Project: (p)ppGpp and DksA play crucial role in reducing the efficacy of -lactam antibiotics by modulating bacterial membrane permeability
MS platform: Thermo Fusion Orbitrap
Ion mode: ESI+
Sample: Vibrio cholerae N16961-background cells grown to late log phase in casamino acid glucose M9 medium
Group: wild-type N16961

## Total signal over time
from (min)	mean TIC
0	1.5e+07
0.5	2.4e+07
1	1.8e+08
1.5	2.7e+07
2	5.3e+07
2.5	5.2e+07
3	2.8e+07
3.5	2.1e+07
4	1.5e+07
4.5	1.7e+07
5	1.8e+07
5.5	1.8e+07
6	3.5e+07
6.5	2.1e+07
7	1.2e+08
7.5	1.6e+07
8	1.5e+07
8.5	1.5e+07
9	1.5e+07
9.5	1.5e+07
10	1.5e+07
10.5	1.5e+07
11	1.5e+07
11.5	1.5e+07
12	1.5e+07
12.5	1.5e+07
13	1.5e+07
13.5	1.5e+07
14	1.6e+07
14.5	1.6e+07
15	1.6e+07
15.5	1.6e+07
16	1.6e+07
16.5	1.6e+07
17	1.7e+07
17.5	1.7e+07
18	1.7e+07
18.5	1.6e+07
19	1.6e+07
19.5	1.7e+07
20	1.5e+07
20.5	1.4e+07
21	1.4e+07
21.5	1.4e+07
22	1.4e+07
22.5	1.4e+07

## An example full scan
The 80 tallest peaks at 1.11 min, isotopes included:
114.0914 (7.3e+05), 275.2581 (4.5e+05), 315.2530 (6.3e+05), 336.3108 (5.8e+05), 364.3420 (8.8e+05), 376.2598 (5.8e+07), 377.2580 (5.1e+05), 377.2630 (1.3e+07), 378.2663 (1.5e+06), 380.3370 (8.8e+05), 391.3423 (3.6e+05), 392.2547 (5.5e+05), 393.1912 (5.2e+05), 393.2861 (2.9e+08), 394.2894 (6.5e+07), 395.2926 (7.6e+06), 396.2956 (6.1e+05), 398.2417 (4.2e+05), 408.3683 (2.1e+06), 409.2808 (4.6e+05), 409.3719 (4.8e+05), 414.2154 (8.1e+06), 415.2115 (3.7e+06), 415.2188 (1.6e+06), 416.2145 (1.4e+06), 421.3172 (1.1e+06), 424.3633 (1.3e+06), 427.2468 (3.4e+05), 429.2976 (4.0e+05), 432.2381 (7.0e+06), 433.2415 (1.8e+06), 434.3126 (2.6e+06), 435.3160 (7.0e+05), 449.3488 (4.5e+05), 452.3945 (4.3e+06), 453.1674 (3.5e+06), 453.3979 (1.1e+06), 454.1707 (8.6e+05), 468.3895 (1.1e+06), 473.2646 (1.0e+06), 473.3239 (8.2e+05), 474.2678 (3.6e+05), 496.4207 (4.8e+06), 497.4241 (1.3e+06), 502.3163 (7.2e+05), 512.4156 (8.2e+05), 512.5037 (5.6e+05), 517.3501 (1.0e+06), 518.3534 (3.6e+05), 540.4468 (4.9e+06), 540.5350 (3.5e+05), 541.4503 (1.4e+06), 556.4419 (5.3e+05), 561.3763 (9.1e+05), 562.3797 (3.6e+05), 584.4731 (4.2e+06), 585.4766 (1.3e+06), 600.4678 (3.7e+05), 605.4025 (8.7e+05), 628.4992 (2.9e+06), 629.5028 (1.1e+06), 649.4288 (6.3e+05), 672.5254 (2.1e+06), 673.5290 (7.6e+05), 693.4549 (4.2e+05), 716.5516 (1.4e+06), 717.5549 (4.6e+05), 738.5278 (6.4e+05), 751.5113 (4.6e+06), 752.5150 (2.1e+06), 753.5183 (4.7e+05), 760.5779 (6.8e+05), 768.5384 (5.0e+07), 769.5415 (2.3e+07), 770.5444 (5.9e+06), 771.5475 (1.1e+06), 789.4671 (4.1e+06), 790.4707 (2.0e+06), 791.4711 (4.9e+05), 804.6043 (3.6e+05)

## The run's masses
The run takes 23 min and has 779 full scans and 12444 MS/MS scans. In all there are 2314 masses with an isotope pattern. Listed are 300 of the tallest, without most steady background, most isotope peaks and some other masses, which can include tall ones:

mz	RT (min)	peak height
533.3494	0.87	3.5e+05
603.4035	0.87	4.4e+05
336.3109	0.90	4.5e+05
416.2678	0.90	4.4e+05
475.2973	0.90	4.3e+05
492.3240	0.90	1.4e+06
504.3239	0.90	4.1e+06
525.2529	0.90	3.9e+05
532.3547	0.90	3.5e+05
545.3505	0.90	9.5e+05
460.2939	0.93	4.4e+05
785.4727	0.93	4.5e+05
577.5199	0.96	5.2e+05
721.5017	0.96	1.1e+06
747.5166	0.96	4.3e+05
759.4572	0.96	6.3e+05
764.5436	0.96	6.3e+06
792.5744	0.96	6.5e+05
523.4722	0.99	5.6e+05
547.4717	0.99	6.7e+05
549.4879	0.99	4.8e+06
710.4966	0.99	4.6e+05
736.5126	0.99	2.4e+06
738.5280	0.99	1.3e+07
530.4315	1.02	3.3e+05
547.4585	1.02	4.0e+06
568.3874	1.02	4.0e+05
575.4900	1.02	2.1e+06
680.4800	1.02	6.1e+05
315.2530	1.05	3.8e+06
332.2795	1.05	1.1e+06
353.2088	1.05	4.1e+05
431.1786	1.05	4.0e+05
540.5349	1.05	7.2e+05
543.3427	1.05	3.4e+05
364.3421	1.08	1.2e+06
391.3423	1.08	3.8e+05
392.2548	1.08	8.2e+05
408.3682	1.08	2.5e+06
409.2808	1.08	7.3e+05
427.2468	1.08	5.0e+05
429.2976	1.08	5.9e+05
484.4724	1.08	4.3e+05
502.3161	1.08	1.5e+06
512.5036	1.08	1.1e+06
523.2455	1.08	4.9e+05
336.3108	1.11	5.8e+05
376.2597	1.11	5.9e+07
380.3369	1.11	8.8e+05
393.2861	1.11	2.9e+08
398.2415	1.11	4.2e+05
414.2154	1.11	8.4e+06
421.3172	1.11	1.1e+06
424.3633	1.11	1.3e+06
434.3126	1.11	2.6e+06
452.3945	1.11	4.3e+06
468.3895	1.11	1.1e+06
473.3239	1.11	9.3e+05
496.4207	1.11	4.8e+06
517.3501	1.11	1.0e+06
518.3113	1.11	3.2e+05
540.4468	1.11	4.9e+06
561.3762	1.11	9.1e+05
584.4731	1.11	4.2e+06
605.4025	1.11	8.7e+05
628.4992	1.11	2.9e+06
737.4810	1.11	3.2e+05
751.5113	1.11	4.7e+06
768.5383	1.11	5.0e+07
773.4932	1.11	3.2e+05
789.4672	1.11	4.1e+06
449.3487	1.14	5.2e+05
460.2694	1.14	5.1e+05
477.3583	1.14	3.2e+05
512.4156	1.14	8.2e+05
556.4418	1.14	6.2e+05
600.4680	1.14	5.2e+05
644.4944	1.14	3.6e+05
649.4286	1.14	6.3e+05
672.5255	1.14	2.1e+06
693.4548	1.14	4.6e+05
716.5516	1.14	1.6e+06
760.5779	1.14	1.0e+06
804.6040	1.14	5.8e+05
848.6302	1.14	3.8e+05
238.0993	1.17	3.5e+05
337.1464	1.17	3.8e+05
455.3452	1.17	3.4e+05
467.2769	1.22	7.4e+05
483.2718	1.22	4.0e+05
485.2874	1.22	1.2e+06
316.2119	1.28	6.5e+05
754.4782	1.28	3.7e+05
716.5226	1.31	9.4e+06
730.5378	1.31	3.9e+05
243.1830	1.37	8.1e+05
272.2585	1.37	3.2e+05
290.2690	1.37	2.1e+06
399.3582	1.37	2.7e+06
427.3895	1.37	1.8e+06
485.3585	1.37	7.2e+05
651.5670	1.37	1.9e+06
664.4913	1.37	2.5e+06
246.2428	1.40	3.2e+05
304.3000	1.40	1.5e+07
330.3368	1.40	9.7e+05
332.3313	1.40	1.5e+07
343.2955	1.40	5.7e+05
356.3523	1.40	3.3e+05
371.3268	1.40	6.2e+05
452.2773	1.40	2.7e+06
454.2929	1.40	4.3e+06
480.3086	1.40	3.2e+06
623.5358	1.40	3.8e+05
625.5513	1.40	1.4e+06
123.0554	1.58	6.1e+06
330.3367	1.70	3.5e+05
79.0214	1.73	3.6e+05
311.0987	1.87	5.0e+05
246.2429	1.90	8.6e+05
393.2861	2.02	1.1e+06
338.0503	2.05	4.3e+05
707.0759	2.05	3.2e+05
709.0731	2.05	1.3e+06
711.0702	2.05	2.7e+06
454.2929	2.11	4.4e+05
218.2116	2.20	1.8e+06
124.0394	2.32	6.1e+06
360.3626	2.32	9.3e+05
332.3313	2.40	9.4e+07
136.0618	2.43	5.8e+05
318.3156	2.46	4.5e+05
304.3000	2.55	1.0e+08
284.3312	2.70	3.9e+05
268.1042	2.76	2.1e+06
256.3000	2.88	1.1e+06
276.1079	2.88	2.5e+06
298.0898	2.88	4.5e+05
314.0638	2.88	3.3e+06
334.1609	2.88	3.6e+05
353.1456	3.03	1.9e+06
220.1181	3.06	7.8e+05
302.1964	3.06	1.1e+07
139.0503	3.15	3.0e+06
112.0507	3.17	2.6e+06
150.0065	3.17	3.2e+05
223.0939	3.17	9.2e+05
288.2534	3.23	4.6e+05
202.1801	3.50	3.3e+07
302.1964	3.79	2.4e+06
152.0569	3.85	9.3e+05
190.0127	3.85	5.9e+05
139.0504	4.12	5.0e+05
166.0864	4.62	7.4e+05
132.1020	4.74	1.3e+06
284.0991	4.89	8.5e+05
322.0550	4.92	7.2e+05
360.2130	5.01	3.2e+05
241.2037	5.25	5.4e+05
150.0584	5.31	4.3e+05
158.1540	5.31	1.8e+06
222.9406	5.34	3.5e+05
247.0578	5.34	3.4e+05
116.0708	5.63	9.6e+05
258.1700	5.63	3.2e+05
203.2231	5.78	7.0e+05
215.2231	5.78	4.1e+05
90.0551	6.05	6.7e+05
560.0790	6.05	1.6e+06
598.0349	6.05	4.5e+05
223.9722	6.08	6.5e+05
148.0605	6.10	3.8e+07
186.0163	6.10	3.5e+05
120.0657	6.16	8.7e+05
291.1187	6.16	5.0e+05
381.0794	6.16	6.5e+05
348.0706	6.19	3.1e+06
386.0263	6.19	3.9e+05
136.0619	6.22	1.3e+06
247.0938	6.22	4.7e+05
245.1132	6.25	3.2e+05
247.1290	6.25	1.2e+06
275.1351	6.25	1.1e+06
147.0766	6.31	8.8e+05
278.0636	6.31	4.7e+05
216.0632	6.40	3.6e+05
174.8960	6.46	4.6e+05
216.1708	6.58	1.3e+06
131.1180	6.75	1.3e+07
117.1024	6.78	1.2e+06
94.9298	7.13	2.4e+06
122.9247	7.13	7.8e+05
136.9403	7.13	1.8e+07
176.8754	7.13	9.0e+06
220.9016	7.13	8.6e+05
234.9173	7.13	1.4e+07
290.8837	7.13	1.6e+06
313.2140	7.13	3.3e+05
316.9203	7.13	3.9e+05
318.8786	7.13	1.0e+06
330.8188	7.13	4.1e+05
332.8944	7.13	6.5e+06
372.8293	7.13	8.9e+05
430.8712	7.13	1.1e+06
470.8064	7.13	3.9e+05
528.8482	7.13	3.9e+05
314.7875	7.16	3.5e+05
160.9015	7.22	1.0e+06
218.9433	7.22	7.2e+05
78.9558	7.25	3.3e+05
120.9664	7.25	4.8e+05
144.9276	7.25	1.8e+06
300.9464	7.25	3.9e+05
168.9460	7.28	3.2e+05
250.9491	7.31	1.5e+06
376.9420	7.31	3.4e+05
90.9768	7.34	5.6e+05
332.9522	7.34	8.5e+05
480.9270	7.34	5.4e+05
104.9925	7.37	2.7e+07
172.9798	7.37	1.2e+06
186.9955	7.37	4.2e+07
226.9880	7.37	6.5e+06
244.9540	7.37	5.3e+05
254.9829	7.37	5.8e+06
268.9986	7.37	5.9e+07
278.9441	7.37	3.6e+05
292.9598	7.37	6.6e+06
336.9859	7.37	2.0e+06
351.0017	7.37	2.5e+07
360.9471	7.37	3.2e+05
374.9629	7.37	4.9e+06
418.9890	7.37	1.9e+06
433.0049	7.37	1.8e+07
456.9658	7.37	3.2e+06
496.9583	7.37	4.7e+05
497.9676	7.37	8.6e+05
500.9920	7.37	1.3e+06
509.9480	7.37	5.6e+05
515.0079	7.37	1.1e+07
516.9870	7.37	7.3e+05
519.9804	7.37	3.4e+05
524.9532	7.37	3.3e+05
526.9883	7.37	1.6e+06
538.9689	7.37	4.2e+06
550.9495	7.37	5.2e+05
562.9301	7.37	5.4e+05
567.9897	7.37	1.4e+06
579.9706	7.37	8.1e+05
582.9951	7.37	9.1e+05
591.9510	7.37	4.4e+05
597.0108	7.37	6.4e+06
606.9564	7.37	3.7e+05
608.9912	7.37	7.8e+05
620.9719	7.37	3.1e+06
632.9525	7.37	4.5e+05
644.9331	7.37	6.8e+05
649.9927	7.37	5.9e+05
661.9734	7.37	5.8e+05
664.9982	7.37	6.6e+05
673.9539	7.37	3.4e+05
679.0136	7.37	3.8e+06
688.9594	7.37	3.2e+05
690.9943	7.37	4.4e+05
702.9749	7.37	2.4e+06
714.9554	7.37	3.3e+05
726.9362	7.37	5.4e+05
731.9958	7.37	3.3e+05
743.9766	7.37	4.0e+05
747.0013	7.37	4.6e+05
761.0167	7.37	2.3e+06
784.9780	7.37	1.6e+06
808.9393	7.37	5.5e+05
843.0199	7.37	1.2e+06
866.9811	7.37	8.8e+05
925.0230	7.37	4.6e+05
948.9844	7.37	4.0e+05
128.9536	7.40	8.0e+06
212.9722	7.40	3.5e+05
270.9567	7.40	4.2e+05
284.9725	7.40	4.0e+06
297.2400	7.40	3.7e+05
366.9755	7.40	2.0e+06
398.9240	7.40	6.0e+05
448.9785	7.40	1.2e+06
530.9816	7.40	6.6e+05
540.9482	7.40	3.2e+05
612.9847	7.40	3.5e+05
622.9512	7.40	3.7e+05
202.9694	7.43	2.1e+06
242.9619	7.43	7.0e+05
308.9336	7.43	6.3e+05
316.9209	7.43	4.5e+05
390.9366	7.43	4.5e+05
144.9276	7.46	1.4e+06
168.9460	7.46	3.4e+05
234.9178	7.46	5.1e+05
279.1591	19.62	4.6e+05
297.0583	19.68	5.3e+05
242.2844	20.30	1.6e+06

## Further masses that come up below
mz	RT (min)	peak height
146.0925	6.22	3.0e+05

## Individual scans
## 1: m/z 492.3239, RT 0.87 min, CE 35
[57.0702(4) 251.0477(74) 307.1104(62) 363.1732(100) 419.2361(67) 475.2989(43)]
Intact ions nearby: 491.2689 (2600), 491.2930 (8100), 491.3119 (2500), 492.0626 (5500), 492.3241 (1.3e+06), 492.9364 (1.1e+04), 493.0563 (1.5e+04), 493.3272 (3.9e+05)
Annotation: Tentatively bis(2,4-ditert-butylphenyl) hydrogen phosphate, CC(C)(C)c1ccc(OP(=O)(O)Oc2ccc(C(C)(C)C)cc2C(C)(C)C)c(C(C)(C)C)c1 (C28H43O4P, [M+NH4]+). Confidence 0.64. Likely class: Organic phosphoric acids and derivatives.
Fragment ions:
475.2989 C28H44O4P+ (NH3 lost)
419.2361 C24H36O4P+ (C4H11N lost)
363.1732 C20H28O4P+
307.1104 C16H20O4P+
251.0477 C12H12O4P+
Structure candidates for C28H43O4P [M+NH4]+, most likely first:
bis(2,4-ditert-butylphenyl) hydrogen phosphate, CC(C)(C)c1ccc(OP(=O)(O)Oc2ccc(C(C)(C)C)cc2C(C)(C)C)c(C(C)(C)C)c1: 0.64
bis(2,6-ditert-butylphenyl) hydrogen phosphate, CC(C)(C)c1cccc(C(C)(C)C)c1OP(=O)(O)Oc1c(C(C)(C)C)cccc1C(C)(C)C: 0.04
bis(3,5-ditert-butylphenyl) hydrogen phosphate, CC(C)(C)c1cc(OP(=O)(O)Oc2cc(C(C)(C)C)cc(C(C)(C)C)c2)cc(C(C)(C)C)c1: 0.03
not listed: 0.29

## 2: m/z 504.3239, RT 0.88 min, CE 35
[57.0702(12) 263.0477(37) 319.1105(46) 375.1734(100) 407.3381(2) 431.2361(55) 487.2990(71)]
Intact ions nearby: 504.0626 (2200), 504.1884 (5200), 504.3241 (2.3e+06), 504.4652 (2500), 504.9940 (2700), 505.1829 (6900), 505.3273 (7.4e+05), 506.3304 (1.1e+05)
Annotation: Tentatively CC(C)(C)c1cc2c(c(C(C)(C)C)c1)OP(=O)(O)Oc1c(cc(C(C)(C)C)cc1C(C)(C)C)C2 (C29H43O4P, [M+NH4]+). Confidence 0.63.
Fragment ions:
487.2990 C29H44O4P+ (NH3 lost)
431.2361 C25H36O4P+ (C4H11N lost)
375.1734 C21H28O4P+
319.1105 C17H20O4P+
263.0477 C13H12O4P+
57.0702 C4H9+
Structure candidates for C29H43O4P [M+NH4]+, most likely first:
CC(C)(C)c1cc2c(c(C(C)(C)C)c1)OP(=O)(O)Oc1c(cc(C(C)(C)C)cc1C(C)(C)C)C2: 0.63
not listed: 0.37

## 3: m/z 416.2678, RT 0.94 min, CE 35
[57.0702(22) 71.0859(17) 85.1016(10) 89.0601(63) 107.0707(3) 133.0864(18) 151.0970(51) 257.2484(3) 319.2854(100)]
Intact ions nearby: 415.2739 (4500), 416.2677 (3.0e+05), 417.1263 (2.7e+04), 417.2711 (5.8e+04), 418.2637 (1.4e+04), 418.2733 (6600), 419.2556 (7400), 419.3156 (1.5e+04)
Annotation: [M+NH4]+ of C18H38O7S; a weak lead is 2-[2-(2-dodecoxyethoxy)ethoxy]ethyl hydrogen sulfate, CCCCCCCCCCCCOCCOCCOCCOS(=O)(=O)O or something close to it. Confidence 0.69. Likely class: Organic sulfuric acids and derivatives.
Fragment ions:
319.2854 C18H39O4+ (H3NO3S lost)
151.0970 C6H15O4+
133.0864 C6H13O3+
89.0601 C4H9O2+
85.1016 C6H13+
71.0859 C5H11+
57.0702 C4H9+

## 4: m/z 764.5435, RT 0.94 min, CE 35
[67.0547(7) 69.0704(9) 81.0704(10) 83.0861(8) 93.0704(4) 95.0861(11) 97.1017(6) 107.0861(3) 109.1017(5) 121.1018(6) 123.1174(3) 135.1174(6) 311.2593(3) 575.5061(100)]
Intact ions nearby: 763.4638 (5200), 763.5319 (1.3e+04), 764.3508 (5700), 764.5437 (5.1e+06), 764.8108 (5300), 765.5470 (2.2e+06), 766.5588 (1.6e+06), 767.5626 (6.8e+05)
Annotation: [M+NH4]+ of PG 34:2, C40H75O10P (rule-based lipid annotation).
Fragment ions:
575.5061 C37H67O4+
135.1174 C10H15+
121.1018 C9H13+
109.1017 C8H13+
97.1017 C7H13+
95.0861 C7H11+
83.0861 C6H11+
81.0704 C6H9+
69.0704 C5H9+
67.0547 C5H7+

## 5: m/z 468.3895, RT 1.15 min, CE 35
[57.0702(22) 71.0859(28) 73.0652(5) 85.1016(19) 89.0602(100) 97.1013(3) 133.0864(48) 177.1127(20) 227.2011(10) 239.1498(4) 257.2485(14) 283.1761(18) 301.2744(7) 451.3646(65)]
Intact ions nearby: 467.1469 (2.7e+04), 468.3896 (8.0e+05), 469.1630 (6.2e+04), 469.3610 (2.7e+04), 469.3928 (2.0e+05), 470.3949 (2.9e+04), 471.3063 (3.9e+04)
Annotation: [M+NH4]+ of C24H50O7; a weak lead is Hexaethylene glycol monododecyl ether, CCCCCCCCCCCCOCCOCCOCCOCCOCCOCCO or something close to it. Confidence 0.56. Likely class: Organooxygen compounds.
Fragment ions:
451.3646 C24H51O7+ (NH3 lost)
283.1761 C12H27O7+
257.2485 C16H33O2+
227.2011 C14H27O2+
85.1016 C6H13+
73.0652 C4H9O+
71.0859 C5H11+
57.0702 C4H9+

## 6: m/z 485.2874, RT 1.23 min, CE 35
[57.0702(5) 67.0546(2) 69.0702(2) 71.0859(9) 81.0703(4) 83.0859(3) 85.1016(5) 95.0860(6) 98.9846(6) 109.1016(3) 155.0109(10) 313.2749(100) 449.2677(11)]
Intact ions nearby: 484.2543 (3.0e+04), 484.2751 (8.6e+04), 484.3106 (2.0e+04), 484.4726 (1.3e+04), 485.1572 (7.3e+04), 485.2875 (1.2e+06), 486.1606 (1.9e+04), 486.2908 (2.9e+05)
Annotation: Level 3: C22H45O9P | [M+H]+ | LPG 16:0 or isomer.
Fragment ions:
449.2677 C22H42O7P+ (2 H2O lost)
313.2749 C19H37O3+
155.0109 C3H8O5P+
109.1016 C8H13+

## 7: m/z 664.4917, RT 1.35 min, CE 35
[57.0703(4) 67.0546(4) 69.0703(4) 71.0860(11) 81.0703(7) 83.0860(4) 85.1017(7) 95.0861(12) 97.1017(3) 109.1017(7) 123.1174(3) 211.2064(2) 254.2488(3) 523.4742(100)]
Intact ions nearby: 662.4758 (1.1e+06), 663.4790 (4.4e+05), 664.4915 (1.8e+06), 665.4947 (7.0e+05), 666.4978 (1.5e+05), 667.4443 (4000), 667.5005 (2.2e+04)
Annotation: Level 3: PE 30:0 | C35H70NO8P | [M+H]+.
Fragment ions:
523.4742 C33H63O4+
109.1017 C8H13+
95.0861 C7H11+
85.1017 C6H13+
83.0860 C6H11+
81.0703 C6H9+
71.0860 C5H11+
69.0703 C5H9+
67.0546 C5H7+

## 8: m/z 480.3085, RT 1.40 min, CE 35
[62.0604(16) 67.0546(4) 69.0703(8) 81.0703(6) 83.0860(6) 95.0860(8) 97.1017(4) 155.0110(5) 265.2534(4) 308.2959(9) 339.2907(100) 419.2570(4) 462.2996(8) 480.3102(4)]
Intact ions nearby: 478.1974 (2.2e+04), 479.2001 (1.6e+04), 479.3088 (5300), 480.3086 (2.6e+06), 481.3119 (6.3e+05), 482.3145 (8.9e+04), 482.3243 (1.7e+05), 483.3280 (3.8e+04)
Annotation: LPE 18:1, C23H46NO7P, [M+H]+; lysophosphatidylethanolamine by its class-specific fragments.
Fragment ions:
480.3102 C23H47NO7P+ precursor
462.2996 C23H45NO6P+ (H2O lost)
419.2570 C21H40O6P+ (C2H7NO lost)
339.2907 C21H39O3+
308.2959 C20H38NO+
155.0110 C3H8O5P+
97.1017 C7H13+
95.0860 C7H11+
83.0860 C6H11+
81.0703 C6H9+
69.0703 C5H9+
62.0604 C2H8NO+

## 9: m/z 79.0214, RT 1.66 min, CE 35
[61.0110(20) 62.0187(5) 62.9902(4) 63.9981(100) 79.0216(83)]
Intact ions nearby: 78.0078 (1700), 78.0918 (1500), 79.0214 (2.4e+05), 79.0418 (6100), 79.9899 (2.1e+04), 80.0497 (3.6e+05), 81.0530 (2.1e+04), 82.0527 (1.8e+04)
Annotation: [M+H]+ of C2H6OS; probably Dimethyl sulfoxide, C[S+](C)[O-] or a near isomer. Confidence 0.87.
Fragment ions:
79.0216 C2H7OS+ precursor
62.9902 CH3OS+ (CH4 lost)
61.0110 C2H5S+ (H2O lost)
Structure candidates for C2H6OS [M+H]+, most likely first:
Dimethyl sulfoxide, C[S+](C)[O-]: 0.45
not listed: 0.55

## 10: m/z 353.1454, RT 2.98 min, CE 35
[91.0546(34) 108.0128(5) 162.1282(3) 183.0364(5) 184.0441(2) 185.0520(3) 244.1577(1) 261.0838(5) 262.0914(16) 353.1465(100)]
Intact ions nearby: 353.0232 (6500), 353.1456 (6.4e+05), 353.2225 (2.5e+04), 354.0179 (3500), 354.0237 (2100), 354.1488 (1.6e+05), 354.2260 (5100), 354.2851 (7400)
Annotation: C25H22P, seen as [M]+. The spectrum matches Benzyltriphenylphosphonium, c1ccc(C[P+](c2ccccc2)(c2ccccc2)c2ccccc2)cc1 (MSI level 2).
Fragment ions:
353.1465 C25H22P+ precursor
262.0914 C18H15P+•
261.0838 C18H14P+ (C7H8 lost)
185.0520 C12H10P+
183.0364 C12H8P+
108.0128 C6H5P+•

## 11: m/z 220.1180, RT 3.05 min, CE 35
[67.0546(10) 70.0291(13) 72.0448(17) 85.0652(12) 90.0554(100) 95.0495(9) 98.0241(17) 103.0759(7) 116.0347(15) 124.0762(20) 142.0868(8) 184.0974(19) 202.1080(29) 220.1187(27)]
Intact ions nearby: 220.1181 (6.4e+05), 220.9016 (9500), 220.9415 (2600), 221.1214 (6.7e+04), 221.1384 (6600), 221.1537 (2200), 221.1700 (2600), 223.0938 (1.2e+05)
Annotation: pantothenic acid, C9H17NO5, [M+H]+, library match (level 2). SMILES CC(C)(CO)C(O)C(=O)NCCC(=O)O. Class: Organooxygen compounds.
Fragment ions:
220.1187 C9H18NO5+ precursor
202.1080 C9H16NO4+ (H2O lost)
184.0974 C9H14NO3+ (2 H2O lost)
142.0868 C7H12NO2+ (C2H6O3 lost)
124.0762 C7H10NO+
116.0347 C4H6NO3+ from *C(=O)NCCC(=O)O
103.0759 C5H11O2+ from *C(O)C(C)(C)CO
98.0241 C4H4NO2+
95.0495 C6H7O+
90.0554 C3H8NO2+
85.0652 C5H9O+
72.0448 C3H6NO+
70.0291 C3H4NO+
67.0546 C5H7+

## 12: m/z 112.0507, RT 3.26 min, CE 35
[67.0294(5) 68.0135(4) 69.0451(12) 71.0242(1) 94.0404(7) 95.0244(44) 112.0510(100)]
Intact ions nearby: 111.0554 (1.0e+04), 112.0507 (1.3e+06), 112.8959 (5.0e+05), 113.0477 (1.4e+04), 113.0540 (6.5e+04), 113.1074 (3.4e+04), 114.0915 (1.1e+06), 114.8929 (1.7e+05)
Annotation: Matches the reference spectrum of Cytosine. Formula C4H5N3O, ion [M+H]+, structure c1cnc(O)[nH]c1=N. Belongs to Diazines.
Fragment ions:
112.0510 C4H6N3O+ precursor
95.0244 C4H3N2O+ (NH3 lost)
94.0404 C4H4N3+ (H2O lost)
71.0242 C2H3N2O+ (C2H3N lost)
69.0451 C3H5N2+ (HNCO lost)
68.0135 C3H2NO+ (CH4N2 lost)
67.0294 C3H3N2+ (CH3NO lost)

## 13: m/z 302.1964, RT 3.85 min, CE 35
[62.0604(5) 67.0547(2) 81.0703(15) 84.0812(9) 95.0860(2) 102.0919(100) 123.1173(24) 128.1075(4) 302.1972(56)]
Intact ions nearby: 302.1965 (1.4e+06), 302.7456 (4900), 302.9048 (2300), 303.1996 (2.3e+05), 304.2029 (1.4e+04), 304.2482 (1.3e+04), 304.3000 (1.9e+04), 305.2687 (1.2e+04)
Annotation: Tentatively CC1(C)CC(OC(=O)CCC(=O)O)CC(C)(C)N1CCO (C15H27NO5, [M+H]+). Confidence 0.65.
Fragment ions:
302.1972 C15H28NO5+ precursor
123.1173 C9H15+
102.0919 C5H12NO+
84.0812 C5H10N+
81.0703 C6H9+
62.0604 C2H8NO+
Structure candidates for C15H27NO5 [M+H]+, most likely first:
CC1(C)CC(OC(=O)CCC(=O)O)CC(C)(C)N1CCO: 0.65
CC1(C)CC(O)CC(C)(C)N1CCOC(=O)CCC(=O)O: 0.05
CCON1C(C)(C)CC(OC(=O)CCC(=O)O)CC1(C)C: 0.04
CC(O)N1C(C)(C)CC(OC(=O)CCC(=O)O)CC1(C)C: 0.03
not listed: 0.23

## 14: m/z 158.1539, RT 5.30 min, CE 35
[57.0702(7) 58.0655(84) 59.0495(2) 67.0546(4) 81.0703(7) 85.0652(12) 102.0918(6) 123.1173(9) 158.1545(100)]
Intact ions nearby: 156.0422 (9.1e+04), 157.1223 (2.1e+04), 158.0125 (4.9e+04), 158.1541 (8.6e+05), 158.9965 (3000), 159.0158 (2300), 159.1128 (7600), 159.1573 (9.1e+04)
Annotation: [M+H]+ of C9H19NO, probably 2,2,6,6-Tetramethyl-4-piperidinol, CC1(C)CC(O)CC(C)(C)N1. Confidence 0.76.
Fragment ions:
158.1545 C9H20NO+ precursor
123.1173 C9H15+ (H2O + NH3 lost)
102.0918 C5H12NO+ (C4H8 lost)
85.0652 C5H9O+ (C4H11N lost)
81.0703 C6H9+
67.0546 C5H7+
58.0655 C3H8N+
57.0702 C4H9+
Structure candidates for C9H19NO [M+H]+, most likely first:
2,2,6,6-Tetramethyl-4-piperidinol, CC1(C)CC(O)CC(C)(C)N1: 0.76
not listed: 0.24

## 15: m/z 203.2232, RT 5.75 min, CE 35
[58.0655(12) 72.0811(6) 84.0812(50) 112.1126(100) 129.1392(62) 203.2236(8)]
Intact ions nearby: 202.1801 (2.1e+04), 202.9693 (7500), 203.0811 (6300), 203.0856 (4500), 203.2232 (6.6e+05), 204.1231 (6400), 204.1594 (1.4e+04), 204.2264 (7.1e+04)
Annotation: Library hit: Spermine; C10H26N4; [M+H]+; C(N)CCNCCCCNCCCN. Belongs to Organic nitrogen compounds / Organonitrogen compounds.
Fragment ions:
203.2236 C10H27N4+ precursor
129.1392 C7H17N2+ from *CCCCNCCCN
84.0812 C5H10N+
72.0811 C4H10N+
58.0655 C3H8N+

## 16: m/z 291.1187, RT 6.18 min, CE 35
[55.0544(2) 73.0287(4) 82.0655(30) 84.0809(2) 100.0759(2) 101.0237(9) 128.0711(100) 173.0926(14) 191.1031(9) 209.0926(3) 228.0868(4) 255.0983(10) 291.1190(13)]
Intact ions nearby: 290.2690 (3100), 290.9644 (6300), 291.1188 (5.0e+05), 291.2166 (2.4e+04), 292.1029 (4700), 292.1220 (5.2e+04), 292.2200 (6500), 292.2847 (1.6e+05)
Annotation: Tentatively N-succinyl-LL-2,6-diaminopimelic acid, NC(CCCC(NC(=O)CCC(=O)O)C(=O)O)C(=O)O (C11H18N2O7, [M+H]+). Confidence 0.68. Likely class: Carboxylic acids and derivatives.
Fragment ions:
291.1190 C11H19N2O7+ precursor
255.0983 C11H15N2O5+ (2 H2O lost)
191.1031 C7H15N2O4+
173.0926 C7H13N2O3+
128.0711 C6H10NO2+
101.0237 C4H5O3+
82.0655 C5H8N+
Structure candidates for C11H18N2O7 [M+H]+, most likely first:
N-succinyl-LL-2,6-diaminopimelic acid, NC(CCCC(NC(=O)CCC(=O)O)C(=O)O)C(=O)O: 0.68
not listed: 0.32

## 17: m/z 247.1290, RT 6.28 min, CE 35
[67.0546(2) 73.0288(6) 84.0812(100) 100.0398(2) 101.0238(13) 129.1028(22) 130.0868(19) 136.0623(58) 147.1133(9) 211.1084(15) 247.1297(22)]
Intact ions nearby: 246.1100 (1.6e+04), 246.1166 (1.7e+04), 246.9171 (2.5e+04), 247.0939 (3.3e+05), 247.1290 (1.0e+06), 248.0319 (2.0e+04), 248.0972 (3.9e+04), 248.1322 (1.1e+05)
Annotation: Tentatively 6-amino-2-(3-carboxypropanoylamino)hexanoic acid, NCCCCC(NC(=O)CCC(=O)O)C(=O)O (C10H18N2O5, [M+H]+). Confidence 0.69. Likely class: Carboxylic acids and derivatives.
Fragment ions:
247.1297 C10H19N2O5+ precursor
211.1084 C10H15N2O3+ (2 H2O lost)
147.1133 C6H15N2O2+
130.0868 C6H12NO2+
129.1028 C6H13N2O+
101.0238 C4H5O3+
84.0812 C5H10N+
73.0288 C3H5O2+
Structure candidates for C10H18N2O5 [M+H]+, most likely first:
6-amino-2-(3-carboxypropanoylamino)hexanoic acid, NCCCCC(NC(=O)CCC(=O)O)C(=O)O: 0.69
not listed: 0.31

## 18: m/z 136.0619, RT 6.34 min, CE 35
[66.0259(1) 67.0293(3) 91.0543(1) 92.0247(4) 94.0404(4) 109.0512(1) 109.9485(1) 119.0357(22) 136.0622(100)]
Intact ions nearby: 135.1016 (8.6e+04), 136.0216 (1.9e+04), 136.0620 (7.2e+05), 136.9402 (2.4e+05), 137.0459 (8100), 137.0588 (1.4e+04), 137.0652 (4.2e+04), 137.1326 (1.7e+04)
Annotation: Level 2: Adenine | C5H5N5 | [M+H]+ | n1cnc2nc[nH]c2c1N. Class: Organoheterocyclic compounds > Imidazopyrimidines.
Fragment ions:
136.0622 C5H6N5+ precursor
119.0357 C5H3N4+ (NH3 lost)
109.0512 C4H5N4+ (HCN lost)
94.0404 C4H4N3+ (CH2N2 lost)
92.0247 C4H2N3+ (CH4N2 lost)
67.0293 C3H3N2+ (C2H3N3 lost)

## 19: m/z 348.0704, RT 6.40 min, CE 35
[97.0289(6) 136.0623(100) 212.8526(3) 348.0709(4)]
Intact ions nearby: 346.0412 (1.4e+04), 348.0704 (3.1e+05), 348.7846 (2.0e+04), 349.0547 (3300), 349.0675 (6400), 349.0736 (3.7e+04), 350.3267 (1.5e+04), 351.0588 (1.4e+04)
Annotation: [M+H]+ of C10H14N5O7P, probably adenosine 5'-monophosphate, Nc1ncnc2c1ncn2C1OC(COP(=O)(O)O)C(O)C1O. Confidence 0.82. Likely class: Purine nucleotides.
Fragment ions:
348.0709 C10H15N5O7P+ precursor
136.0623 C5H6N5+ protonated adenine
97.0289 C5H5O2+
Structure candidates for C10H14N5O7P [M+H]+, most likely first:
adenosine 5'-monophosphate, Nc1ncnc2c1ncn2C1OC(COP(=O)(O)O)C(O)C1O: 0.82
not listed: 0.18

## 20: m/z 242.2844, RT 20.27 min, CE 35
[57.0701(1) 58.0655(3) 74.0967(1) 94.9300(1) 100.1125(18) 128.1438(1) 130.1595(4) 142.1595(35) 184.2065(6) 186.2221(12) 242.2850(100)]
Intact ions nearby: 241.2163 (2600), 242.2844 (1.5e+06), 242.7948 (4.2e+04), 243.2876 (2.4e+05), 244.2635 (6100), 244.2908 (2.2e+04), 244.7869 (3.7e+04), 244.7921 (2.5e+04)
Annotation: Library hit: Tetrabutylammonium; C16H36N; [M]+; [N+](CCCC)(CCCC)(CCCC)CCCC. Belongs to Organic nitrogen compounds / Organonitrogen compounds.
Fragment ions:
242.2850 C16H36N+ precursor
186.2221 C12H28N+ (C4H8 lost)
184.2065 C12H26N+ (C4H10 lost)
142.1595 C9H20N+
130.1595 C8H20N+
128.1438 C8H18N+
100.1125 C6H14N+
74.0967 C4H12N+

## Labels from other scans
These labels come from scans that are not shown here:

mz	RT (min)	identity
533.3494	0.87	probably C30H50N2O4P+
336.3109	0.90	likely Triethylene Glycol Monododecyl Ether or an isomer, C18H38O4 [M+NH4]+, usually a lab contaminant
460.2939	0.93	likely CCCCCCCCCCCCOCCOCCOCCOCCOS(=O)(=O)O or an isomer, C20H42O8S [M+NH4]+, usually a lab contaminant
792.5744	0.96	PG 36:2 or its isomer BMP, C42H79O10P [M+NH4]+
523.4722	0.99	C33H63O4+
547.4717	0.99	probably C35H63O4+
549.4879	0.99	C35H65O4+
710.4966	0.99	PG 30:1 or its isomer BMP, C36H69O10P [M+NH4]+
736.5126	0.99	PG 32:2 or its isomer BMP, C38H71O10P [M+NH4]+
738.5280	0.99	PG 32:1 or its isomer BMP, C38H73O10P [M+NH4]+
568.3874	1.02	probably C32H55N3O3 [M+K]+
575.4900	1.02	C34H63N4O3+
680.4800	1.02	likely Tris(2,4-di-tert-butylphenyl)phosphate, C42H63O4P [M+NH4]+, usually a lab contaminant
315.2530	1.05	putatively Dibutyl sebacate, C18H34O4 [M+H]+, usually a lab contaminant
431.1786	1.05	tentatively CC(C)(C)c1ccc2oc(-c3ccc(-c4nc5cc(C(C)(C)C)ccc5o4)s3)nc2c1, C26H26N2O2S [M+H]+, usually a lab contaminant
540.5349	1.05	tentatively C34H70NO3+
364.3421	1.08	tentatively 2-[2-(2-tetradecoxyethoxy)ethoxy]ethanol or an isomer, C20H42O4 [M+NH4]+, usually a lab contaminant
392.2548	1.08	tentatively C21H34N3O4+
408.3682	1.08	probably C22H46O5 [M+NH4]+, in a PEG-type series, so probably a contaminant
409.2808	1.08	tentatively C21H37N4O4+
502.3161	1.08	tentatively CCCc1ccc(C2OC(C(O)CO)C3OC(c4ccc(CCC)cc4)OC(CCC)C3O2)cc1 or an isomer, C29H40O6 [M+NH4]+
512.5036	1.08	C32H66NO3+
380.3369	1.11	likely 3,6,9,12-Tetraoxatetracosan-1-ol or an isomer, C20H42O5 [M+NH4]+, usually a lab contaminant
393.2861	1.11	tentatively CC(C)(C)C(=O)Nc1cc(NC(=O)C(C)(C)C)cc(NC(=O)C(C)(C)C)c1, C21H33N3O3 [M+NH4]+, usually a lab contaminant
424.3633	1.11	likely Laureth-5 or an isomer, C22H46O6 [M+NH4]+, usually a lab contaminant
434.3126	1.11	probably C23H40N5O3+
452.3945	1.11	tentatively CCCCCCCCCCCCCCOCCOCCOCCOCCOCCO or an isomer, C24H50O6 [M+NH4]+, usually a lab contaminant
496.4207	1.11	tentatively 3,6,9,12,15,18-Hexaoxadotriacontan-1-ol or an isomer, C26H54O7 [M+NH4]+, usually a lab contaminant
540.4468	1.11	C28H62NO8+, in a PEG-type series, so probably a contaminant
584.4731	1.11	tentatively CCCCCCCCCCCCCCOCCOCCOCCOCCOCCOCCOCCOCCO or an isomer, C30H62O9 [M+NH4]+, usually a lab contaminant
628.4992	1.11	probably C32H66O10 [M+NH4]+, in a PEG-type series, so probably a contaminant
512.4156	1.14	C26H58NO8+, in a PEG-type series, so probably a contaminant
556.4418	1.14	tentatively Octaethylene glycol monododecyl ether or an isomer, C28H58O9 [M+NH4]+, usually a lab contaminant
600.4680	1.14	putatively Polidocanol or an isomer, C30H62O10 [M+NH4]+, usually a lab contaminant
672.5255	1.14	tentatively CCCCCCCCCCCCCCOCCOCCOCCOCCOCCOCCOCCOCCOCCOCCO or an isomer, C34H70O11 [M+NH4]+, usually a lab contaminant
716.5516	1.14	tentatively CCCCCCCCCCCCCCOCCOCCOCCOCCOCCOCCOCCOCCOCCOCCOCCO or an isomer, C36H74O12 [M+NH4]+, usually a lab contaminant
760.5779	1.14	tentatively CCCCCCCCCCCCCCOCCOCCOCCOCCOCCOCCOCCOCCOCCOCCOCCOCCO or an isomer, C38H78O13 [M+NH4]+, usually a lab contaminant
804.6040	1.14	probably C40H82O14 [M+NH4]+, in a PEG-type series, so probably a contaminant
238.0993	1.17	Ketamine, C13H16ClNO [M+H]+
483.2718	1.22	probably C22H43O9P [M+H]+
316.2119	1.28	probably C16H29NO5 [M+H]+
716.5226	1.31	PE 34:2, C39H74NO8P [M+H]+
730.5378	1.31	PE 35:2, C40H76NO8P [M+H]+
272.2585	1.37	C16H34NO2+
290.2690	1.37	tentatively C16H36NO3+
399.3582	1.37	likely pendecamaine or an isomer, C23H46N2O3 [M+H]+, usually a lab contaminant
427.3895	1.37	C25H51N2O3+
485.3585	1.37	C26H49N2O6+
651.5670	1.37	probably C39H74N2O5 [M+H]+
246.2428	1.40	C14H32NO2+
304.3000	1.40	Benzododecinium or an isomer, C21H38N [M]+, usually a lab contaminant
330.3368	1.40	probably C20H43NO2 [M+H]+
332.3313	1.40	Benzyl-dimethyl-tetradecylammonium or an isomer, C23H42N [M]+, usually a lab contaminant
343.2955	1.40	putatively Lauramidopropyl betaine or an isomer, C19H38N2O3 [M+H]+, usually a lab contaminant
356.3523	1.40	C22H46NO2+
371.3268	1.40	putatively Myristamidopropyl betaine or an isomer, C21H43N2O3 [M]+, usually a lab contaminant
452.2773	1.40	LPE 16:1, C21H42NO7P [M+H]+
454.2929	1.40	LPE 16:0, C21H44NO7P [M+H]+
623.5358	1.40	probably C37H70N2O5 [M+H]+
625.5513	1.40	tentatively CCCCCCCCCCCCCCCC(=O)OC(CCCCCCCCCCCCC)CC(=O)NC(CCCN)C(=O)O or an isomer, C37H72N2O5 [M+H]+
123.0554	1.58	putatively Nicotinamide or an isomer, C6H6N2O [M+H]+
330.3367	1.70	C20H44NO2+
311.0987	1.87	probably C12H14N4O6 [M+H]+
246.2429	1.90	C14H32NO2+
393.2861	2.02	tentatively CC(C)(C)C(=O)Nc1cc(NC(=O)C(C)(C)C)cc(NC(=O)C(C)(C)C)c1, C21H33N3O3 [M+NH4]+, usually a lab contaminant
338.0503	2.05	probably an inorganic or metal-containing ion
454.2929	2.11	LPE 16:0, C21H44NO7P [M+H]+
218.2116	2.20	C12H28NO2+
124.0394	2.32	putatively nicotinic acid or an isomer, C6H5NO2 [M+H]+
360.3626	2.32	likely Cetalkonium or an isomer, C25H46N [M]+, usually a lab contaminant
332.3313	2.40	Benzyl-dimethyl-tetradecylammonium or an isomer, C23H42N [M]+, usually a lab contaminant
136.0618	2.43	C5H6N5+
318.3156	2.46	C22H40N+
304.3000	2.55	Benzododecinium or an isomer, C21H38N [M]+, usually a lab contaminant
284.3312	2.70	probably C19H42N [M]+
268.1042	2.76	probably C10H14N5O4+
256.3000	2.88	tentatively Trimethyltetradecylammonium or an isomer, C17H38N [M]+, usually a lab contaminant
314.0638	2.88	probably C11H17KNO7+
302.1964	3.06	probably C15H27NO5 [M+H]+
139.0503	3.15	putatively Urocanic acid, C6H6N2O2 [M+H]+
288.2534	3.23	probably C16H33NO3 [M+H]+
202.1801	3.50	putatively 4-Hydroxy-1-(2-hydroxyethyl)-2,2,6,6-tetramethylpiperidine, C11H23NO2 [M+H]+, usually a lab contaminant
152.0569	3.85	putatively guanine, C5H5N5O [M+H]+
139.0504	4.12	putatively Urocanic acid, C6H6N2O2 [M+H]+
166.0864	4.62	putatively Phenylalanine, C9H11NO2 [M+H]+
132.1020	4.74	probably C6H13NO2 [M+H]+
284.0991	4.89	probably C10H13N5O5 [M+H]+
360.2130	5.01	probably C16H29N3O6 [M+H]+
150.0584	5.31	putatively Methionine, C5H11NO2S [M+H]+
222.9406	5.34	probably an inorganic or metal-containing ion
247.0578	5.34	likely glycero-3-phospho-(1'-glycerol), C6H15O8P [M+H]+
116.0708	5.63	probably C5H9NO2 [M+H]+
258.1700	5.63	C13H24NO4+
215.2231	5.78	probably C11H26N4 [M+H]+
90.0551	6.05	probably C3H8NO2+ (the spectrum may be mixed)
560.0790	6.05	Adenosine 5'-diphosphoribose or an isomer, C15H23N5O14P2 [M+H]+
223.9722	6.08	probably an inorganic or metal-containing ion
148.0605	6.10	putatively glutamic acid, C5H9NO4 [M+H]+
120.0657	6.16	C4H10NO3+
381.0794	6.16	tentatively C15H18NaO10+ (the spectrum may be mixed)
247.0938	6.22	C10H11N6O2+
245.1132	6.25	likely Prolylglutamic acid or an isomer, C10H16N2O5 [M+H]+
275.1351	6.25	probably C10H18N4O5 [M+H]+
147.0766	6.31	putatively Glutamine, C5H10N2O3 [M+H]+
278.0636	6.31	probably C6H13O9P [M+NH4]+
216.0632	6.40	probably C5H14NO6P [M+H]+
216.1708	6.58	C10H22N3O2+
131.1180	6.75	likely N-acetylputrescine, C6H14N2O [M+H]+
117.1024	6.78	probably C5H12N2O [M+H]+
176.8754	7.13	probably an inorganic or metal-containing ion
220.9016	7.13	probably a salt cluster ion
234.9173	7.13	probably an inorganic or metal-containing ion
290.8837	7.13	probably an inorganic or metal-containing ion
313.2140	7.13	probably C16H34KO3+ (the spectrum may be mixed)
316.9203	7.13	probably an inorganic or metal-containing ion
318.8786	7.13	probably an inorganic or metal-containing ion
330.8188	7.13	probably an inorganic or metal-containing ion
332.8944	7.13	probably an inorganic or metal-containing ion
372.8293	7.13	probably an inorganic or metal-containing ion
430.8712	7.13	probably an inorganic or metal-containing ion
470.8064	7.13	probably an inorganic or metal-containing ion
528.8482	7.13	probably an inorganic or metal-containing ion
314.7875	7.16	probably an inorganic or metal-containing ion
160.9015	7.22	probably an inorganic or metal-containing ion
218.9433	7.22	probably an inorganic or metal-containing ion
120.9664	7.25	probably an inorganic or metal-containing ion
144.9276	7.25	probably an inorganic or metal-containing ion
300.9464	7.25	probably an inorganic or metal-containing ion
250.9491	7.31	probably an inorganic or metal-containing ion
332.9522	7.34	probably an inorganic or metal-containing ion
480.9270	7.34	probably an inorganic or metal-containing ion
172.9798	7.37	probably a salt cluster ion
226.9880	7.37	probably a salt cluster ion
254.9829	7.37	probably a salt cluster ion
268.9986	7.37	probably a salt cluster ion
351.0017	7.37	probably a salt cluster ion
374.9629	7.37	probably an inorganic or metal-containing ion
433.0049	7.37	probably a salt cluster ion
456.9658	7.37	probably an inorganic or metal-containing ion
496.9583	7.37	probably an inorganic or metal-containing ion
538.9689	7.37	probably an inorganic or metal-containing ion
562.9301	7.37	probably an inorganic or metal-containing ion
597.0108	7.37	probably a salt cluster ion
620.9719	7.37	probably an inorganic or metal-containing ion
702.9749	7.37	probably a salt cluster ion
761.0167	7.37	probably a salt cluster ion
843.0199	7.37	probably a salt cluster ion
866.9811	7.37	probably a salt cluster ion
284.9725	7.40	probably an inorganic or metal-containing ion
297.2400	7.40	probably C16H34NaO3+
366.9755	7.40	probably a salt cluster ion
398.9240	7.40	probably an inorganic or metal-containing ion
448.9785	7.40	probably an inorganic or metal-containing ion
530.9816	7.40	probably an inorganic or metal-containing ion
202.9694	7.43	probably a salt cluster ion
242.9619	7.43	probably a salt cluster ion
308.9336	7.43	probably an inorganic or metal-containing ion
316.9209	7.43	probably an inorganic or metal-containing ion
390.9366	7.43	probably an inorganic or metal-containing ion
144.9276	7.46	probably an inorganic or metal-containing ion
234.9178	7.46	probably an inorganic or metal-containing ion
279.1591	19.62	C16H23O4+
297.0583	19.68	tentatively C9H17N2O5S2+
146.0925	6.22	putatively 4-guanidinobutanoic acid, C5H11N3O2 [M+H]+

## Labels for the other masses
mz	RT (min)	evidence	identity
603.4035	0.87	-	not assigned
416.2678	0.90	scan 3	tentatively 2-[2-(2-dodecoxyethoxy)ethoxy]ethyl hydrogen sulfate or an isomer, C18H38O7S [M+NH4]+, usually a lab contaminant
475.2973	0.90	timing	probably [M+H]+ of the molecule that gives 492.3240 (C28H43O4P), usually a lab contaminant
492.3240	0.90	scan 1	tentatively bis(2,4-ditert-butylphenyl) hydrogen phosphate, C28H43O4P [M+NH4]+, usually a lab contaminant
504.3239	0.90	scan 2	tentatively CC(C)(C)c1cc2c(c(C(C)(C)C)c1)OP(=O)(O)Oc1c(cc(C(C)(C)C)cc1C(C)(C)C)C2, C29H43O4P [M+NH4]+, usually a lab contaminant
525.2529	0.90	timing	probably [M+K]+ of the molecule that gives 504.3239 (C29H43O4P), usually a lab contaminant
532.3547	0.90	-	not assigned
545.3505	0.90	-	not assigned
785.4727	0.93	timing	probably [M+K]+ of the molecule that gives 764.5436 (PG 34:2 or its isomer BMP)
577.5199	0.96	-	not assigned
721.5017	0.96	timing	probably [M+H]+ of the molecule that gives 738.5280 (PG 32:1 or its isomer BMP)
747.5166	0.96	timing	probably [M+H]+ of the molecule that gives 764.5436 (PG 34:2 or its isomer BMP)
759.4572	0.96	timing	probably [M+K]+ of the molecule that gives 738.5280 (PG 32:1 or its isomer BMP)
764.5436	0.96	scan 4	PG 34:2 or its isomer BMP, C40H75O10P [M+NH4]+
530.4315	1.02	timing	probably [M+H]+ of the molecule that gives 568.3874 (C32H55N3O3)
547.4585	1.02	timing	probably [M+NH4]+ of the molecule that gives 568.3874 (C32H55N3O3)
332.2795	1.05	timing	probably [M+NH4]+ of the molecule that gives 315.2530 (putatively Dibutyl sebacate), usually a lab contaminant
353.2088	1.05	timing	probably [M+K]+ of the molecule that gives 315.2530 (putatively Dibutyl sebacate), usually a lab contaminant
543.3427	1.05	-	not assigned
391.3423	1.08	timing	probably [M+H]+ of the molecule that gives 408.3682 (C22H46O5), in a PEG-type series, so probably a contaminant
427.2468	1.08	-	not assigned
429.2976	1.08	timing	probably [M+K]+ of the molecule that gives 408.3682 (C22H46O5), in a PEG-type series, so probably a contaminant
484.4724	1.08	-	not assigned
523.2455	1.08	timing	probably [M+K]+ of the molecule that gives 502.3161 (C29H40O6)
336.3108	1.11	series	probably a PEG-type polymer or detergent, in a series 44.026 Da apart in neutral mass
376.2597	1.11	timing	probably [M+H]+ of the molecule that gives 393.2861 (C21H33N3O3), usually a lab contaminant
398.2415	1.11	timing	probably [M+Na]+ of the molecule that gives 393.2861 (C21H33N3O3), usually a lab contaminant
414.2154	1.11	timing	probably [M+K]+ of the molecule that gives 393.2861 (C21H33N3O3), usually a lab contaminant
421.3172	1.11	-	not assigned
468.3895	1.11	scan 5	tentatively Hexaethylene glycol monododecyl ether or an isomer, C24H50O7 [M+NH4]+, usually a lab contaminant
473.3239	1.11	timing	probably [M+K]+ of the molecule that gives 452.3945 (tentatively CCCCCCCCCCCCCCOCCOCCOCCOCCOCCO or an isomer), usually a lab contaminant
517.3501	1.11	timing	probably [M+K]+ of the molecule that gives 496.4207 (tentatively 3,6,9,12,15,18-Hexaoxadotriacontan-1-ol or an isomer), usually a lab contaminant
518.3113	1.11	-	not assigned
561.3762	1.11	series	probably a PEG-type polymer or detergent, in a series 44.026 Da apart in neutral mass
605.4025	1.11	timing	probably [M+K]+ of the molecule that gives 584.4731 (tentatively CCCCCCCCCCCCCCOCCOCCOCCOCCOCCOCCOCCOCCO or an isomer), usually a lab contaminant
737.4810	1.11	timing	probably [M+K]+ of the molecule that gives 716.5516 (C36H74O12), usually a lab contaminant
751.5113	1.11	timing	probably [2M+H]+ of the molecule that gives 393.2861 (C21H33N3O3), usually a lab contaminant
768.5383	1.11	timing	probably [2M+NH4]+ of the molecule that gives 393.2861 (C21H33N3O3), usually a lab contaminant
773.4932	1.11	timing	probably [2M+Na]+ of the molecule that gives 393.2861 (C21H33N3O3), usually a lab contaminant
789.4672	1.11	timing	probably [2M+K]+ of the molecule that gives 393.2861 (C21H33N3O3), usually a lab contaminant
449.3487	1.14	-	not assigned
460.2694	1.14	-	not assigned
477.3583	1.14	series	probably a PEG-type polymer or detergent, in a series 44.026 Da apart in neutral mass
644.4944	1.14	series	probably a PEG-type polymer or detergent, in a series 44.026 Da apart in neutral mass
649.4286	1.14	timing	probably [M+K]+ of the molecule that gives 628.4992 (C32H66O10), in a PEG-type series, so probably a contaminant
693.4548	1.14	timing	probably [M+K]+ of the molecule that gives 672.5255 (C34H70O11), usually a lab contaminant
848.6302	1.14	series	probably a PEG-type polymer or detergent, in a series 44.026 Da apart in neutral mass
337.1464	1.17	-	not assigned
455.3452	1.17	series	probably a PEG-type polymer or detergent, in a series 44.026 Da apart in neutral mass
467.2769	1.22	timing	probably [M+H-H2O]+ of the molecule that gives 485.2874 (tentatively LPG 16:0 or an isomer)
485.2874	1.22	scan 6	tentatively LPG 16:0 or an isomer, C22H45O9P [M+H]+
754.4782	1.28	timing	probably [M+K]+ of the molecule that gives 716.5226 (PE 34:2)
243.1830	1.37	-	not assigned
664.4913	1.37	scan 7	PE 30:0, C35H70NO8P [M+H]+
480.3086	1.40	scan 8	LPE 18:1, C23H46NO7P [M+H]+
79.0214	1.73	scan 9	likely Dimethyl sulfoxide or an isomer, C2H6OS [M+H]+, usually a lab contaminant
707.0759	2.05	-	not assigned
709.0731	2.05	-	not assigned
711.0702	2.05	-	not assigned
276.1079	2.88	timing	probably [M+H]+ of the molecule that gives 314.0638 (C11H17NO7)
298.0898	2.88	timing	probably [M+Na]+ of the molecule that gives 314.0638 (C11H17NO7)
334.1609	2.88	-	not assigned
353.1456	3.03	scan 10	putatively Benzyltriphenylphosphonium, C25H22P [M]+, usually a lab contaminant
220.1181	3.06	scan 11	putatively pantothenic acid, C9H17NO5 [M+H]+
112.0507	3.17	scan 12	putatively Cytosine, C4H5N3O [M+H]+
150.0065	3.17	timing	probably [M+K]+ of the molecule that gives 112.0507 (putatively Cytosine)
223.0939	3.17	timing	probably [2M+H]+ of the molecule that gives 112.0507 (putatively Cytosine)
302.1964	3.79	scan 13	tentatively CC1(C)CC(OC(=O)CCC(=O)O)CC(C)(C)N1CCO, C15H27NO5 [M+H]+, usually a lab contaminant
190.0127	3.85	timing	probably [M+K]+ of the molecule that gives 152.0569 (putatively guanine)
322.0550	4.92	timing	probably [M+K]+ of the molecule that gives 284.0991 (C10H13N5O5)
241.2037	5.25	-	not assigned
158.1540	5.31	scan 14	likely 2,2,6,6-Tetramethyl-4-piperidinol, C9H19NO [M+H]+, usually a lab contaminant
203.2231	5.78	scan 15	putatively Spermine, C10H26N4 [M+H]+
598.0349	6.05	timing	probably [M+K]+ of the molecule that gives 560.0790 (Adenosine 5'-diphosphoribose or an isomer)
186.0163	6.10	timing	probably [M+K]+ of the molecule that gives 148.0605 (putatively glutamic acid)
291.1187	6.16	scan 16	tentatively N-succinyl-LL-2,6-diaminopimelic acid, C11H18N2O7 [M+H]+
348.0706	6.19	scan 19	likely adenosine 5'-monophosphate, C10H14N5O7P [M+H]+
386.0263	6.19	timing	probably [M+K]+ of the molecule that gives 348.0706 (likely adenosine 5'-monophosphate)
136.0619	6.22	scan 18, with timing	putatively Adenine, C5H5N5 [M+H]+, though it may just be an in-source fragment of the molecule that gives 348.0706 (likely adenosine 5'-monophosphate)
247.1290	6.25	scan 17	tentatively 6-amino-2-(3-carboxypropanoylamino)hexanoic acid, C10H18N2O5 [M+H]+
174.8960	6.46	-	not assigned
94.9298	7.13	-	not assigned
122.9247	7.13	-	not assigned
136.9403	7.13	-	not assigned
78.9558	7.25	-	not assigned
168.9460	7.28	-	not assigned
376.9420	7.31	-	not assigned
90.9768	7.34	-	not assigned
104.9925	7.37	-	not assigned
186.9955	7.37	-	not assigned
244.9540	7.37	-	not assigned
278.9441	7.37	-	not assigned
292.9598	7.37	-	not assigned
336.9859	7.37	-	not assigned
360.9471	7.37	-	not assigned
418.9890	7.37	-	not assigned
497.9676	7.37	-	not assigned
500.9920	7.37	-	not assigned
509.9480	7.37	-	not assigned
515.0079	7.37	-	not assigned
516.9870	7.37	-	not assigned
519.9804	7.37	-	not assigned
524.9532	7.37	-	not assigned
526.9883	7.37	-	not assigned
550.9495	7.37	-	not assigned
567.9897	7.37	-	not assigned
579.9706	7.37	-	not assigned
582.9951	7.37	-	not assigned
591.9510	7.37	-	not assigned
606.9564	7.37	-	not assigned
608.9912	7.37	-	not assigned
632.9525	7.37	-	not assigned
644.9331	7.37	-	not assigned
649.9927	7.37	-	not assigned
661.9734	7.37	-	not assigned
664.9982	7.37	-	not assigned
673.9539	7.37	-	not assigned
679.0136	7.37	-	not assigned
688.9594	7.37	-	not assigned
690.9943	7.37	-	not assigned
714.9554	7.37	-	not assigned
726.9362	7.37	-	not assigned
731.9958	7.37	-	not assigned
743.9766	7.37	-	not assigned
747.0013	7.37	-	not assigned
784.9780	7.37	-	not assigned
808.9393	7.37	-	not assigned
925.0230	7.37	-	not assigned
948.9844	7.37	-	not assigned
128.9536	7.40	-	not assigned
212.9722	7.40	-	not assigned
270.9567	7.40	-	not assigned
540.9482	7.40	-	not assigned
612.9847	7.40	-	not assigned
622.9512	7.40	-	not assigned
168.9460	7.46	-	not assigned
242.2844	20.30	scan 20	putatively Tetrabutylammonium, C16H36N [M]+, usually a lab contaminant

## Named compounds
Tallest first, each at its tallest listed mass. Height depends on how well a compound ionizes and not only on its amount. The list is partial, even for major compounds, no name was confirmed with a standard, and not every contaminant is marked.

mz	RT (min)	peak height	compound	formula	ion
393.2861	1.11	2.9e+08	tentatively CC(C)(C)C(=O)Nc1cc(NC(=O)C(C)(C)C)cc(NC(=O)C(C)(C)C)c1, usually a lab contaminant	C21H33N3O3	[M+NH4]+
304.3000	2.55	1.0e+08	Benzododecinium or an isomer, usually a lab contaminant	C21H38N	[M]+
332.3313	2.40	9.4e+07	Benzyl-dimethyl-tetradecylammonium or an isomer, usually a lab contaminant	C23H42N	[M]+
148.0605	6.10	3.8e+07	putatively glutamic acid	C5H9NO4	[M+H]+
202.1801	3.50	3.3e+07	putatively 4-Hydroxy-1-(2-hydroxyethyl)-2,2,6,6-tetramethylpiperidine, usually a lab contaminant	C11H23NO2	[M+H]+
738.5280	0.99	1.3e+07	PG 32:1 or its isomer BMP	C38H73O10P	[M+NH4]+
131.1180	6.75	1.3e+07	likely N-acetylputrescine	C6H14N2O	[M+H]+
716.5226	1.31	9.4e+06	PE 34:2	C39H74NO8P	[M+H]+
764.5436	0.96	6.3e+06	PG 34:2 or its isomer BMP	C40H75O10P	[M+NH4]+
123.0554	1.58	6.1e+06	putatively Nicotinamide or an isomer	C6H6N2O	[M+H]+
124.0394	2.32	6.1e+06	putatively nicotinic acid or an isomer	C6H5NO2	[M+H]+
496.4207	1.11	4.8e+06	tentatively 3,6,9,12,15,18-Hexaoxadotriacontan-1-ol or an isomer, usually a lab contaminant	C26H54O7	[M+NH4]+
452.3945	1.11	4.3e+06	tentatively CCCCCCCCCCCCCCOCCOCCOCCOCCOCCO or an isomer, usually a lab contaminant	C24H50O6	[M+NH4]+
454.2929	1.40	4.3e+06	LPE 16:0	C21H44NO7P	[M+H]+
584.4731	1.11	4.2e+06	tentatively CCCCCCCCCCCCCCOCCOCCOCCOCCOCCOCCOCCOCCO or an isomer, usually a lab contaminant	C30H62O9	[M+NH4]+
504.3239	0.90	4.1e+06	tentatively CC(C)(C)c1cc2c(c(C(C)(C)C)c1)OP(=O)(O)Oc1c(cc(C(C)(C)C)cc1C(C)(C)C)C2, usually a lab contaminant	C29H43O4P	[M+NH4]+
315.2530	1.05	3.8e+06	putatively Dibutyl sebacate, usually a lab contaminant	C18H34O4	[M+H]+
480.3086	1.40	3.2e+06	LPE 18:1	C23H46NO7P	[M+H]+
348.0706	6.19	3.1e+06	likely adenosine 5'-monophosphate	C10H14N5O7P	[M+H]+
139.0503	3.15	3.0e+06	putatively Urocanic acid	C6H6N2O2	[M+H]+
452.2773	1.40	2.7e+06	LPE 16:1	C21H42NO7P	[M+H]+
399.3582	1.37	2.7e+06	likely pendecamaine or an isomer, usually a lab contaminant	C23H46N2O3	[M+H]+
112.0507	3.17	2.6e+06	putatively Cytosine	C4H5N3O	[M+H]+
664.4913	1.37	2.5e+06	PE 30:0	C35H70NO8P	[M+H]+
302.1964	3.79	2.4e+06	tentatively CC1(C)CC(OC(=O)CCC(=O)O)CC(C)(C)N1CCO, usually a lab contaminant	C15H27NO5	[M+H]+
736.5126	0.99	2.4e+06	PG 32:2 or its isomer BMP	C38H71O10P	[M+NH4]+
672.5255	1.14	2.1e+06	tentatively CCCCCCCCCCCCCCOCCOCCOCCOCCOCCOCCOCCOCCOCCOCCO or an isomer, usually a lab contaminant	C34H70O11	[M+NH4]+
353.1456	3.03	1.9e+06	putatively Benzyltriphenylphosphonium, usually a lab contaminant	C25H22P	[M]+
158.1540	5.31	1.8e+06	likely 2,2,6,6-Tetramethyl-4-piperidinol, usually a lab contaminant	C9H19NO	[M+H]+
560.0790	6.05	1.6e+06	Adenosine 5'-diphosphoribose or an isomer	C15H23N5O14P2	[M+H]+
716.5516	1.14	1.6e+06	tentatively CCCCCCCCCCCCCCOCCOCCOCCOCCOCCOCCOCCOCCOCCOCCOCCO or an isomer, usually a lab contaminant	C36H74O12	[M+NH4]+
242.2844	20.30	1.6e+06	putatively Tetrabutylammonium, usually a lab contaminant	C16H36N	[M]+
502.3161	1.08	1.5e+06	tentatively CCCc1ccc(C2OC(C(O)CO)C3OC(c4ccc(CCC)cc4)OC(CCC)C3O2)cc1 or an isomer	C29H40O6	[M+NH4]+
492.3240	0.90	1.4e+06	tentatively bis(2,4-ditert-butylphenyl) hydrogen phosphate, usually a lab contaminant	C28H43O4P	[M+NH4]+
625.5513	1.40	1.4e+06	tentatively CCCCCCCCCCCCCCCC(=O)OC(CCCCCCCCCCCCC)CC(=O)NC(CCCN)C(=O)O or an isomer	C37H72N2O5	[M+H]+
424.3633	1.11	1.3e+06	likely Laureth-5 or an isomer, usually a lab contaminant	C22H46O6	[M+NH4]+
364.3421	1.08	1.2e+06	tentatively 2-[2-(2-tetradecoxyethoxy)ethoxy]ethanol or an isomer, usually a lab contaminant	C20H42O4	[M+NH4]+
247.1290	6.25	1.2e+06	tentatively 6-amino-2-(3-carboxypropanoylamino)hexanoic acid	C10H18N2O5	[M+H]+
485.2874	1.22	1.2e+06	tentatively LPG 16:0 or an isomer	C22H45O9P	[M+H]+
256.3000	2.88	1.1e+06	tentatively Trimethyltetradecylammonium or an isomer, usually a lab contaminant	C17H38N	[M]+
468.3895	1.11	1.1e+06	tentatively Hexaethylene glycol monododecyl ether or an isomer, usually a lab contaminant	C24H50O7	[M+NH4]+
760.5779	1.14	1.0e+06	tentatively CCCCCCCCCCCCCCOCCOCCOCCOCCOCCOCCOCCOCCOCCOCCOCCOCCO or an isomer, usually a lab contaminant	C38H78O13	[M+NH4]+
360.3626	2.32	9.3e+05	likely Cetalkonium or an isomer, usually a lab contaminant	C25H46N	[M]+
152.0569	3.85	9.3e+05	putatively guanine	C5H5N5O	[M+H]+
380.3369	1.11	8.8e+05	likely 3,6,9,12-Tetraoxatetracosan-1-ol or an isomer, usually a lab contaminant	C20H42O5	[M+NH4]+
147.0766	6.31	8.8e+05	putatively Glutamine	C5H10N2O3	[M+H]+
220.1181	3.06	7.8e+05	putatively pantothenic acid	C9H17NO5	[M+H]+
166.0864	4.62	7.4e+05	putatively Phenylalanine	C9H11NO2	[M+H]+
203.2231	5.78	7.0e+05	putatively Spermine	C10H26N4	[M+H]+
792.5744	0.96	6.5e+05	PG 36:2 or its isomer BMP	C42H79O10P	[M+NH4]+
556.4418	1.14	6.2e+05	tentatively Octaethylene glycol monododecyl ether or an isomer, usually a lab contaminant	C28H58O9	[M+NH4]+
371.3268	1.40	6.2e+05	putatively Myristamidopropyl betaine or an isomer, usually a lab contaminant	C21H43N2O3	[M]+
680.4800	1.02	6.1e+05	likely Tris(2,4-di-tert-butylphenyl)phosphate, usually a lab contaminant	C42H63O4P	[M+NH4]+
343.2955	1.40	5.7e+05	putatively Lauramidopropyl betaine or an isomer, usually a lab contaminant	C19H38N2O3	[M+H]+
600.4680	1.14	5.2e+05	putatively Polidocanol or an isomer, usually a lab contaminant	C30H62O10	[M+NH4]+
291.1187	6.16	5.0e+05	tentatively N-succinyl-LL-2,6-diaminopimelic acid	C11H18N2O7	[M+H]+
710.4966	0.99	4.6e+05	PG 30:1 or its isomer BMP	C36H69O10P	[M+NH4]+
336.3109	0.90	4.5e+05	likely Triethylene Glycol Monododecyl Ether or an isomer, usually a lab contaminant	C18H38O4	[M+NH4]+
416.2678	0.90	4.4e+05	tentatively 2-[2-(2-dodecoxyethoxy)ethoxy]ethyl hydrogen sulfate or an isomer, usually a lab contaminant	C18H38O7S	[M+NH4]+
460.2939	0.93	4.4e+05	likely CCCCCCCCCCCCOCCOCCOCCOCCOS(=O)(=O)O or an isomer, usually a lab contaminant	C20H42O8S	[M+NH4]+
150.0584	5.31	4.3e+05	putatively Methionine	C5H11NO2S	[M+H]+
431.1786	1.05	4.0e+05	tentatively CC(C)(C)c1ccc2oc(-c3ccc(-c4nc5cc(C(C)(C)C)ccc5o4)s3)nc2c1, usually a lab contaminant	C26H26N2O2S	[M+H]+
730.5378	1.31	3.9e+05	PE 35:2	C40H76NO8P	[M+H]+
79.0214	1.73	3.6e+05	likely Dimethyl sulfoxide or an isomer, usually a lab contaminant	C2H6OS	[M+H]+
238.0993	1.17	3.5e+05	Ketamine	C13H16ClNO	[M+H]+
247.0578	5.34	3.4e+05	likely glycero-3-phospho-(1'-glycerol)	C6H15O8P	[M+H]+
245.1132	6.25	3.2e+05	likely Prolylglutamic acid or an isomer	C10H16N2O5	[M+H]+
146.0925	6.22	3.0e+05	putatively 4-guanidinobutanoic acid	C5H11N3O2	[M+H]+